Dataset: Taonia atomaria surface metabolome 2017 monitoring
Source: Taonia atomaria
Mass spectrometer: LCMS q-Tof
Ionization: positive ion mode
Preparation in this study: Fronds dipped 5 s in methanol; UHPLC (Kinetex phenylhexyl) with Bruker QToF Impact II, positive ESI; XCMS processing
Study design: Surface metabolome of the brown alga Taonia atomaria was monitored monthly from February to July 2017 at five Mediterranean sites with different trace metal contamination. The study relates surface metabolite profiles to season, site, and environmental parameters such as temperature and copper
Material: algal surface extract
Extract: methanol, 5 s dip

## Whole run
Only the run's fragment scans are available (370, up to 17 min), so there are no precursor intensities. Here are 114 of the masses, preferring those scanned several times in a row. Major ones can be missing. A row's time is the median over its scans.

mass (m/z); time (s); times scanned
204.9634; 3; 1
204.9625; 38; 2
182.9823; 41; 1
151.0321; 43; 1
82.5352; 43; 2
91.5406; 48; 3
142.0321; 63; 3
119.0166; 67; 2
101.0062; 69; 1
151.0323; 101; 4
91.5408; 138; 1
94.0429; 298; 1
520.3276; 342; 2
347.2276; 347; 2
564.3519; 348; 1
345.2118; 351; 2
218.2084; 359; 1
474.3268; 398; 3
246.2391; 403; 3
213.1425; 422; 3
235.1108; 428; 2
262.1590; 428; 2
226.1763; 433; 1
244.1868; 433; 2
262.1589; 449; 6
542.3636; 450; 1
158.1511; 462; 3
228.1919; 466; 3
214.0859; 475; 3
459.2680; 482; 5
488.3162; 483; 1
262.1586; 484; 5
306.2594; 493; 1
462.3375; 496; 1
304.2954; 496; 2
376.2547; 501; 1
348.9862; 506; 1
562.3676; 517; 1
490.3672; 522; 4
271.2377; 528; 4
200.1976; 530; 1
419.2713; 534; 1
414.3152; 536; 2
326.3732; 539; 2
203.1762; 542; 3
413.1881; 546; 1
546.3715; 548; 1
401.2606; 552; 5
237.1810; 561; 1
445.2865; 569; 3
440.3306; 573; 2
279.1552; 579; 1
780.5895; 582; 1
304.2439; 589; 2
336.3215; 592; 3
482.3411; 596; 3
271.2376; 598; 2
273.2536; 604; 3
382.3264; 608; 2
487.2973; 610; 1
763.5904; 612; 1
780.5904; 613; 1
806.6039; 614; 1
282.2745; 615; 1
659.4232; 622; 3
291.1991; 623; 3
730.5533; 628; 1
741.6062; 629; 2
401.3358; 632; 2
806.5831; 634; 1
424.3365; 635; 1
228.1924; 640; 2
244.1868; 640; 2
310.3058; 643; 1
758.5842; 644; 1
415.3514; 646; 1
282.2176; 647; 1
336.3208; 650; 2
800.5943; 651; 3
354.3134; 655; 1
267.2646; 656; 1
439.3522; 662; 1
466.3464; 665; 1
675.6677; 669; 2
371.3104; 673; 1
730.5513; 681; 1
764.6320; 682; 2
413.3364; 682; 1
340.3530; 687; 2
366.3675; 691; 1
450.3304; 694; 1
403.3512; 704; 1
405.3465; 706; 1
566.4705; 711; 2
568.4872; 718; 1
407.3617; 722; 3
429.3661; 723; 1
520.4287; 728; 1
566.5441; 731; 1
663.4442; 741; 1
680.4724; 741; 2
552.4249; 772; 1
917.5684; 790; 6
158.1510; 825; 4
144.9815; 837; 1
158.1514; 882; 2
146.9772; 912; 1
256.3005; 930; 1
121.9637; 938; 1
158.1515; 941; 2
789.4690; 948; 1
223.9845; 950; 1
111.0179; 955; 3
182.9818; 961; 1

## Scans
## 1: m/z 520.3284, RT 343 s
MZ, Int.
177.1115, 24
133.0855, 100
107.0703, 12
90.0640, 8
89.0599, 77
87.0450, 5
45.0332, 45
[M+NH4]+ of C22H46O12. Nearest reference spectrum undecaethylene glycol, OCCOCCOCCOCCOCCOCCOCCOCCOCCOCCOCCO; the fit is partial, so an isomer is as likely. Belongs to Organooxygen compounds.
Peak assignments: 89.0599 C4H9O2+; 133.0855 C6H13O3+; 177.1115 C8H17O4+

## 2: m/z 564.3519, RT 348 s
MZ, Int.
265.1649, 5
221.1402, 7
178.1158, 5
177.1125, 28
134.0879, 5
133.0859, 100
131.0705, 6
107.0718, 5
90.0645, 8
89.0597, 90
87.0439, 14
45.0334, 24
Best structure, with high confidence: dodecaethylene glycol, OCCOCCOCCOCCOCCOCCOCCOCCOCCOCCOCCOCCO (C24H50O13, [M+NH4]+). Likely class: Organooxygen compounds.
Peak assignments: 45.0334 C2H5O+; 87.0439 C4H7O2+; 89.0597 C4H9O2+; 131.0705 C6H11O3+; 133.0859 C6H13O3+; 177.1125 C8H17O4+; 265.1649 C12H25O6+
Candidates for C24H50O13 [M+NH4]+, with the chance of each: dodecaethylene glycol, OCCOCCOCCOCCOCCOCCOCCOCCOCCOCCOCCOCCO, p=0.94; other, p=0.06

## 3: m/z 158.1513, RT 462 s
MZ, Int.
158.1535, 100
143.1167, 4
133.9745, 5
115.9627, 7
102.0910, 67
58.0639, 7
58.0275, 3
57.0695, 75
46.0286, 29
C9H20NO+; most likely C9H19NO as [M+H]+. No structure assigned.
Peak assignments: 46.0286 CH4NO+; 57.0695 C4H9+; 102.0910 C5H12NO+ (loss of C4H8); 158.1535 precursor

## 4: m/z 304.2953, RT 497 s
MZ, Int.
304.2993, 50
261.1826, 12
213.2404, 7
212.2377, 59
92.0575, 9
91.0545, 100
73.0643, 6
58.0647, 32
Benzododecinium, CCCCCCCCCCCC[N+](C)(C)Cc1ccccc1 or a close isomer (C21H38N, [M]+). Likely class: Benzene and substituted derivatives.
Peak assignments: 58.0647 C3H8N+; 91.0545 C7H7+; 212.2377 C14H30N+ (loss of C7H8); 304.2993 precursor

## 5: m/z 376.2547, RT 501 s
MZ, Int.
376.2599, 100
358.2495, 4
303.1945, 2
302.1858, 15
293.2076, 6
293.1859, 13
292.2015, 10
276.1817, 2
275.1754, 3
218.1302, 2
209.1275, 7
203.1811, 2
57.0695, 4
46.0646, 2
[M+H]+ of C21H33N3O3; best candidate, uncertain: CC(C)(C)C(=O)Nc1cc(NC(=O)C(C)(C)C)cc(NC(=O)C(C)(C)C)c1.
Peak assignments: 46.0646 C2H8N+; 57.0695 C4H9+; 209.1275 C11H17N2O2+; 218.1302 C14H18O2+•; 275.1754 C16H23N2O2+; 276.1817 C16H24N2O2+•; 292.2015 C16H26N3O2+ (loss of C5H8O); 293.1859 C16H25N2O3+ (loss of C5H9N); 302.1858 C17H24N3O2+ (loss of C4H10O); 303.1945 C19H27O3+ (loss of C2H7N3); 358.2495 C21H32N3O2+ (loss of H2O); 376.2599 precursor
Candidates for C21H33N3O3 [M+H]+, with the chance of each: CC(C)(C)C(=O)Nc1cc(NC(=O)C(C)(C)C)cc(NC(=O)C(C)(C)C)c1, p=0.54; other, p=0.46

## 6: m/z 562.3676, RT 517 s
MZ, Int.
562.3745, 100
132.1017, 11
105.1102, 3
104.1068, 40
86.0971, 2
Tentatively LDGCC 22:6, CCC=CCC=CCC=CCC=CCC=CCC=CCCC(=O)OCC(O)COC(OCC[N+](C)(C)C)C(=O)[O-] or a related isomer (C32H51NO7, [M+H]+).
Peak assignments: 86.0971 C5H12N+; 104.1068 C5H14NO+; 132.1017 C6H14NO2+; 562.3745 precursor

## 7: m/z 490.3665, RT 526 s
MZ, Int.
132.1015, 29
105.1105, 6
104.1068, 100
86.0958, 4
[M+H]+ of C26H51NO7; probably LDGCC 16:0, CCCCCCCCCCCCCCCC(=O)OCC(O)COC(OCC[N+](C)(C)C)C(=O)[O-] or a near isomer.
Peak assignments: 86.0958 C5H12N+; 104.1068 C5H14NO+; 132.1015 C6H14NO2+

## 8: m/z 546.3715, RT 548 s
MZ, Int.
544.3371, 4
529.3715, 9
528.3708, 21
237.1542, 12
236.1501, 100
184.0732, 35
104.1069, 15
lyso-DGTS or lyso-DGTA betaine lipid; LDGTS 22:6; C32H51NO6; [M+H]+.
Peak assignments: 236.1501 C10H22NO5+; 528.3708 C32H50NO5+ (loss of H2O)

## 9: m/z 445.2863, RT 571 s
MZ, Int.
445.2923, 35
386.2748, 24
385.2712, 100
C25H42NaO5+; most likely C25H42O5 as [M+Na]+. No structure assigned.
Peak assignments: 385.2712 C23H38NaO3+ (loss of C2H4O2); 445.2923 precursor

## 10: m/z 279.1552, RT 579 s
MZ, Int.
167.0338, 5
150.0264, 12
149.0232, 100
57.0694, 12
Tentatively Dibutyl phthalate, CCCCOC(=O)c1ccccc1C(=O)OCCCC or a related isomer (C16H22O4, [M+H]+). Likely class: Benzene and substituted derivatives.
Peak assignments: 57.0694 C4H9+; 149.0232 C8H5O3+; 167.0338 C8H7O4+

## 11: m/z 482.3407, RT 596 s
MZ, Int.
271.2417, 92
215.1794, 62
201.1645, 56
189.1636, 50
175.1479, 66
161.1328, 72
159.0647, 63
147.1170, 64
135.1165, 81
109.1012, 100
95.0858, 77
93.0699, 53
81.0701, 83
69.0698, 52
C27H48NO6+; most likely C27H44O6 as [M+NH4]+. No structure assigned. Likely class: Prenol lipids.
Peak assignments: 69.0698 C5H9+; 81.0701 C6H9+; 93.0699 C7H9+; 95.0858 C7H11+; 109.1012 C8H13+; 135.1165 C10H15+; 147.1170 C11H15+; 159.0647 C7H11O4+; 161.1328 C12H17+; 175.1479 C13H19+; 189.1636 C14H21+; 201.1645 C15H21+; 215.1794 C16H23+; 271.2417 C20H31+

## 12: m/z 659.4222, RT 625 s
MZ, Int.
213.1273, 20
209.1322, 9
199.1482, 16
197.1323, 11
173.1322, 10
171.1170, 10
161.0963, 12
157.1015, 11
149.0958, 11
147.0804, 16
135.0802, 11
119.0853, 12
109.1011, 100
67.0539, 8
Likely Fucoxanthin, CC(=O)OC1CC(C)(C)C(=C=CC(C)=CC=CC(C)=CC=CC=C(C)C=CC=C(C)C(=O)CC23OC2(C)CC(O)CC3(C)C)C(C)(O)C1 (C42H58O6, [M+H]+). Likely class: Prenol lipids.
Peak assignments: 67.0539 C5H7+; 109.1011 C8H13+; 119.0853 C9H11+; 135.0802 C9H11O+; 147.0804 C10H11O+; 149.0958 C10H13O+; 157.1015 C12H13+; 161.0963 C11H13O+; 171.1170 C13H15+; 173.1322 C13H17+; 197.1323 C15H17+; 199.1482 C15H19+; 209.1322 C16H17+; 213.1273 C15H17O+
Candidates for C42H58O6 [M+H]+, with the chance of each: Fucoxanthin, CC(=O)OC1CC(C)(C)C(=C=CC(C)=CC=CC(C)=CC=CC=C(C)C=CC=C(C)C(=O)CC23OC2(C)CC(O)CC3(C)C)C(C)(O)C1, p=0.86; other, p=0.14

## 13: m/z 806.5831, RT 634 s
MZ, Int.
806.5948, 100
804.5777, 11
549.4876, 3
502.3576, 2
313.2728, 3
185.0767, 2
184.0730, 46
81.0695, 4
A weak lead: PS 37:0, C43H84NO10P, [M+H]+.
Peak assignments: 81.0695 C6H9+; 184.0730 C5H15NO4P+; 313.2728 C19H37O3+; 549.4876 C35H65O4+; 806.5948 precursor

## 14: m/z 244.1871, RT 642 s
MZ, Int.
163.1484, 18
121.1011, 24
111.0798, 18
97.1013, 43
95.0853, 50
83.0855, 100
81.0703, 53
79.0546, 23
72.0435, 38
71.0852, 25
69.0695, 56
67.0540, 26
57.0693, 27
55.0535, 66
C13H26NO3+; most likely C13H25NO3 as [M+H]+. No structure assigned. Likely class: Fatty Acyls.
Peak assignments: 55.0535 C4H7+; 57.0693 C4H9+; 67.0540 C5H7+; 69.0695 C5H9+; 71.0852 C5H11+; 72.0435 C3H6NO+; 79.0546 C6H7+; 81.0703 C6H9+; 83.0855 C6H11+; 95.0853 C7H11+; 97.1013 C7H13+; 111.0798 C7H11O+; 121.1011 C9H13+; 163.1484 C12H19+
Candidates for C13H25NO3 [M+H]+, with the chance of each: 13-amino-13-oxotridecanoic acid, NC(=O)CCCCCCCCCCCC(=O)O (in silico), p=0.17; other, p=0.83

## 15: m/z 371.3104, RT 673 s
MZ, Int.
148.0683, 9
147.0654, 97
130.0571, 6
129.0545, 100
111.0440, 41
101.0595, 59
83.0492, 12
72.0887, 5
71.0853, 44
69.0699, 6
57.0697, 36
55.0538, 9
Likely Di(2-ethylhexyl) adipate, CCCCC(CC)COC(=O)CCCCC(=O)OCC(CC)CCCC (C22H42O4, [M+H]+). Likely class: Fatty Acyls.
Peak assignments: 55.0538 C4H7+; 57.0697 C4H9+; 69.0699 C5H9+; 71.0853 C5H11+; 83.0492 C5H7O+; 101.0595 C5H9O2+; 111.0440 C6H7O2+; 129.0545 C6H9O3+; 147.0654 C6H11O4+
Candidates for C22H42O4 [M+H]+, with the chance of each: Di(2-ethylhexyl) adipate, CCCCC(CC)COC(=O)CCCCC(=O)OCC(CC)CCCC, p=0.89; other, p=0.11

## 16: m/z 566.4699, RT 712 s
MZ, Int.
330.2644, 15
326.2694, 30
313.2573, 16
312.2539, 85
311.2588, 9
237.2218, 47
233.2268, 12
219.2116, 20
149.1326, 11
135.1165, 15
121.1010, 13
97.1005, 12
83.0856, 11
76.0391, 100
Tentatively 2-[8-[(Z)-hexadec-9-enoyl]oxyhexadecanoylamino]acetic acid, CCCCCCC=CCCCCCCCC(=O)OC(CCCCCCCC)CCCCCCC(=O)NCC(=O)O or a related isomer (C34H63NO5, [M+H]+). Likely class: Carboxylic acids and derivatives.
Peak assignments: 76.0391 C2H6NO2+; 83.0856 C6H11+; 97.1005 C7H13+; 121.1010 C9H13+; 135.1165 C10H15+; 149.1326 C11H17+; 219.2116 C16H27+; 233.2268 C17H29+; 237.2218 C16H29O+; 311.2588 C19H35O3+; 312.2539 C18H34NO3+; 326.2694 C19H36NO3+; 330.2644 C18H36NO4+
Candidates for C34H63NO5 [M+H]+, with the chance of each: 2-[8-[(Z)-hexadec-9-enoyl]oxyhexadecanoylamino]acetic acid, CCCCCCC=CCCCCCCCC(=O)OC(CCCCCCCC)CCCCCCC(=O)NCC(=O)O, p=0.24; CCCCCCC=CCCCCCCCC(=O)OC(CCCCCCC)CCCCCCCC(=O)NCC(=O)O (in silico), p=0.04; CCCCCC=CCCCCCCCC(=O)OC(CCCCCCCC)CCCCCCCC(=O)NCC(=O)O, p=0.03; other, p=0.69

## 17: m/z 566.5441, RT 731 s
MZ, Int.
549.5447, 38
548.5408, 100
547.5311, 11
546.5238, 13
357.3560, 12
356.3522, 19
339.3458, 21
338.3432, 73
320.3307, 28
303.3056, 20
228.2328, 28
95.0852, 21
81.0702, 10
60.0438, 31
A weak lead: Cer 36:1;O2, C36H71NO3, [M+H]+.
Peak assignments: 60.0438 C2H6NO+; 81.0702 C6H9+; 95.0852 C7H11+; 228.2328 C14H30NO+; 303.3056 C22H39+; 320.3307 C22H42N+; 338.3432 C22H44NO+; 356.3522 C22H46NO2+; 548.5408 C36H70NO2+ (loss of H2O)

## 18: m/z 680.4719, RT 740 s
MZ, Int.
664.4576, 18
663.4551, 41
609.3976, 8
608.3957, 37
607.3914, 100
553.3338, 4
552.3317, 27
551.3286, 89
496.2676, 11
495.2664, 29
Likely Tris(2,4-di-tert-butylphenyl)phosphate, CC(C)(C)c1ccc(OP(=O)(Oc2ccc(C(C)(C)C)cc2C(C)(C)C)Oc2ccc(C(C)(C)C)cc2C(C)(C)C)c(C(C)(C)C)c1 (C42H63O4P, [M+NH4]+). Likely class: Organic phosphoric acids and derivatives.
Peak assignments: 495.2664 C30H40O4P+; 551.3286 C34H48O4P+; 607.3914 C38H56O4P+ (loss of C4H11N); 663.4551 C42H64O4P+ (loss of NH3)
Candidates for C42H63O4P [M+NH4]+, with the chance of each: Tris(2,4-di-tert-butylphenyl)phosphate, CC(C)(C)c1ccc(OP(=O)(Oc2ccc(C(C)(C)C)cc2C(C)(C)C)Oc2ccc(C(C)(C)C)cc2C(C)(C)C)c(C(C)(C)C)c1, p=0.80; other, p=0.20

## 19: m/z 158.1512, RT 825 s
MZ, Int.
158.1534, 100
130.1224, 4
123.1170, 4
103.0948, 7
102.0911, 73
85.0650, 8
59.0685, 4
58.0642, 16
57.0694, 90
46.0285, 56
C9H20NO+; most likely C9H19NO as [M+H]+. No structure assigned.
Peak assignments: 46.0285 CH4NO+; 57.0694 C4H9+; 58.0642 C3H8N+; 85.0650 C5H9O+ (loss of C4H11N); 102.0911 C5H12NO+ (loss of C4H8); 123.1170 C9H15+ (loss of H2O + NH3); 130.1224 C7H16NO+ (loss of C2H4); 158.1534 precursor

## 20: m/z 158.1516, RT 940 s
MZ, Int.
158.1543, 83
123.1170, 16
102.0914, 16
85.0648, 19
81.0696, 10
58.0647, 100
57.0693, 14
[M+H]+ of C9H19NO; best candidate, uncertain: 2,2,6,6-Tetramethyl-4-piperidinol, CC1(C)CC(O)CC(C)(C)N1. Likely class: Piperidines.
Peak assignments: 57.0693 C4H9+; 58.0647 C3H8N+; 81.0696 C6H9+; 85.0648 C5H9O+ (loss of C4H11N); 102.0914 C5H12NO+ (loss of C4H8); 123.1170 C9H15+ (loss of H2O + NH3); 158.1543 precursor
Candidates for C9H19NO [M+H]+, with the chance of each: 2,2,6,6-Tetramethyl-4-piperidinol, CC1(C)CC(O)CC(C)(C)N1, p=0.51; 2,2,5,6-tetramethylpiperidin-4-ol, CC1NC(C)(C)CC(O)C1C, p=0.03; other, p=0.46

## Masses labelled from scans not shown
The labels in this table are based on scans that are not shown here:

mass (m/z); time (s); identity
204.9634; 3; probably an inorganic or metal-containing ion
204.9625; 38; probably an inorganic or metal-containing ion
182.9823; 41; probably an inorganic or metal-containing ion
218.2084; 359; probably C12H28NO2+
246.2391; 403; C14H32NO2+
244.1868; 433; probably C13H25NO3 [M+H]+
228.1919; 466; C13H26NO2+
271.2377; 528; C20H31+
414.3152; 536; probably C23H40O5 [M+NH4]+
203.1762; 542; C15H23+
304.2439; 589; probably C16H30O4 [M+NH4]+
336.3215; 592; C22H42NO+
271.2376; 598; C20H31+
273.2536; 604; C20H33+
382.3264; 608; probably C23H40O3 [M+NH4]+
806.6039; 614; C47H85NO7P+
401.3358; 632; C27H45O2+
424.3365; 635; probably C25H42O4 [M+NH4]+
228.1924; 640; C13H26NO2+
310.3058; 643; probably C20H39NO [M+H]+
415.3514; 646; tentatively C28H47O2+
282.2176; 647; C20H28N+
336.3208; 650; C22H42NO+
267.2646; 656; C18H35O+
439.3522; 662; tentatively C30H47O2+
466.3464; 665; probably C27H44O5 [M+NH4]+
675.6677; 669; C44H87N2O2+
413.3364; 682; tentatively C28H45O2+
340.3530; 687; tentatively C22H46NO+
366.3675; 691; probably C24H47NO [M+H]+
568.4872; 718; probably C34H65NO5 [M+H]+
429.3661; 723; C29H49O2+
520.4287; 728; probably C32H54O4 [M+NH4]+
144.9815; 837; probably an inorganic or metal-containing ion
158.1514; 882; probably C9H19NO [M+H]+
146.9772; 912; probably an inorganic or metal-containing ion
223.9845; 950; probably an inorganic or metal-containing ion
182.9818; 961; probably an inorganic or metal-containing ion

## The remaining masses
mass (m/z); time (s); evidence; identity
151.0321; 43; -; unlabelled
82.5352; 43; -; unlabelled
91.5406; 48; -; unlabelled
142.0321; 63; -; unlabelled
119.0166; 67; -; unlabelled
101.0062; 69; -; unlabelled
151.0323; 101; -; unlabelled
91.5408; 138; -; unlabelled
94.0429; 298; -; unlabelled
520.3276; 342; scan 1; tentatively undecaethylene glycol or an isomer, C22H46O12 [M+NH4]+, usually a lab contaminant
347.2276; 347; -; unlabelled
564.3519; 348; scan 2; dodecaethylene glycol, C24H50O13 [M+NH4]+, usually a lab contaminant
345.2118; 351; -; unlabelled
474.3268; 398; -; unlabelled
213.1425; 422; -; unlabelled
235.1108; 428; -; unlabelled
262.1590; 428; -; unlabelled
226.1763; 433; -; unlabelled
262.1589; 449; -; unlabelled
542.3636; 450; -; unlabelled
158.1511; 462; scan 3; probably C9H19NO [M+H]+
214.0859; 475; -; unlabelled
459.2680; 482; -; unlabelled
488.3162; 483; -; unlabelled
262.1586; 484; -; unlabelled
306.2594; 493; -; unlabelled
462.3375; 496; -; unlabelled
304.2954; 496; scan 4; Benzododecinium or an isomer, C21H38N [M]+, usually a lab contaminant
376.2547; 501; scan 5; tentatively CC(C)(C)C(=O)Nc1cc(NC(=O)C(C)(C)C)cc(NC(=O)C(C)(C)C)c1, C21H33N3O3 [M+H]+, usually a lab contaminant
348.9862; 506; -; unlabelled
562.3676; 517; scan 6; tentatively LDGCC 22:6 or an isomer, C32H51NO7 [M+H]+
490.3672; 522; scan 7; likely LDGCC 16:0 or an isomer, C26H51NO7 [M+H]+
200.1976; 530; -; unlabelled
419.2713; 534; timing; probably [M+Na]+ of the molecule that gives 414.3152 (C23H40O5)
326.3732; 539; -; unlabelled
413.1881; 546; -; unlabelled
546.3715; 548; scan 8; LDGTS 22:6, C32H51NO6 [M+H]+
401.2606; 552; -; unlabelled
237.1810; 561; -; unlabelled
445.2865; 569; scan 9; probably C25H42O5 [M+Na]+
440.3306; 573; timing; probably [M+NH4]+ of the molecule that gives 445.2865 (C25H42O5)
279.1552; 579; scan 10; tentatively Dibutyl phthalate or an isomer, C16H22O4 [M+H]+, usually a lab contaminant
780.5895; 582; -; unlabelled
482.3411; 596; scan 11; probably C27H44O6 [M+NH4]+
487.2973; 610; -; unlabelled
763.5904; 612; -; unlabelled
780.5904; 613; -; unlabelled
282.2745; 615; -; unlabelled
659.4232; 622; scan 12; likely Fucoxanthin, C42H58O6 [M+H]+
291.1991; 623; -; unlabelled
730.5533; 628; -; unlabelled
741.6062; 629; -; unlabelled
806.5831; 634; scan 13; tentatively PS 37:0, C43H84NO10P [M+H]+
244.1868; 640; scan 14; probably C13H25NO3 [M+H]+
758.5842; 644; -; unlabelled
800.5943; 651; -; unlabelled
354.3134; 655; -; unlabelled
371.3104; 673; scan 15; likely Di(2-ethylhexyl) adipate, C22H42O4 [M+H]+, usually a lab contaminant
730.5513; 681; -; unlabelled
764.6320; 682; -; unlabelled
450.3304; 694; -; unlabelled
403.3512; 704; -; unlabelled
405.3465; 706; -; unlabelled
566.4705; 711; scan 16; tentatively 2-[8-[(Z)-hexadec-9-enoyl]oxyhexadecanoylamino]acetic acid or an isomer, C34H63NO5 [M+H]+
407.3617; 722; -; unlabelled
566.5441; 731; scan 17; tentatively Cer 36:1;O2, C36H71NO3 [M+H]+
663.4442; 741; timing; probably [M+H]+ of the molecule that gives 680.4724 (likely Tris(2,4-di-tert-butylphenyl)phosphate), usually a lab contaminant
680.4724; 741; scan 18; likely Tris(2,4-di-tert-butylphenyl)phosphate, C42H63O4P [M+NH4]+, usually a lab contaminant
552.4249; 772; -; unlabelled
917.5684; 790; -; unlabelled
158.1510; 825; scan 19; probably C9H19NO [M+H]+
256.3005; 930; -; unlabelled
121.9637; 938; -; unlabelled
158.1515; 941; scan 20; tentatively 2,2,6,6-Tetramethyl-4-piperidinol, C9H19NO [M+H]+, usually a lab contaminant
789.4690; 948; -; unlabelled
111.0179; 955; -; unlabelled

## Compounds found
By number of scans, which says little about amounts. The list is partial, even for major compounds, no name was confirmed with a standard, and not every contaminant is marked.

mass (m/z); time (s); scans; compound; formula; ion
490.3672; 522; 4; likely LDGCC 16:0 or an isomer; C26H51NO7; [M+H]+
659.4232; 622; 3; likely Fucoxanthin; C42H58O6; [M+H]+
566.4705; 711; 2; tentatively 2-[8-[(Z)-hexadec-9-enoyl]oxyhexadecanoylamino]acetic acid or an isomer; C34H63NO5; [M+H]+
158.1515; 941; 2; tentatively 2,2,6,6-Tetramethyl-4-piperidinol, usually a lab contaminant; C9H19NO; [M+H]+
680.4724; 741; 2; likely Tris(2,4-di-tert-butylphenyl)phosphate, usually a lab contaminant; C42H63O4P; [M+NH4]+
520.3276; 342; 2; tentatively undecaethylene glycol or an isomer, usually a lab contaminant; C22H46O12; [M+NH4]+
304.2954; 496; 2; Benzododecinium or an isomer, usually a lab contaminant; C21H38N; [M]+
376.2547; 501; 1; tentatively CC(C)(C)C(=O)Nc1cc(NC(=O)C(C)(C)C)cc(NC(=O)C(C)(C)C)c1, usually a lab contaminant; C21H33N3O3; [M+H]+
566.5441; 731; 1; tentatively Cer 36:1;O2; C36H71NO3; [M+H]+
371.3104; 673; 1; likely Di(2-ethylhexyl) adipate, usually a lab contaminant; C22H42O4; [M+H]+
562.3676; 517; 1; tentatively LDGCC 22:6 or an isomer; C32H51NO7; [M+H]+
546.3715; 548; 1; LDGTS 22:6; C32H51NO6; [M+H]+
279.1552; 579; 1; tentatively Dibutyl phthalate or an isomer, usually a lab contaminant; C16H22O4; [M+H]+
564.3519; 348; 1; dodecaethylene glycol, usually a lab contaminant; C24H50O13; [M+NH4]+
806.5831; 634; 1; tentatively PS 37:0; C43H84NO10P; [M+H]+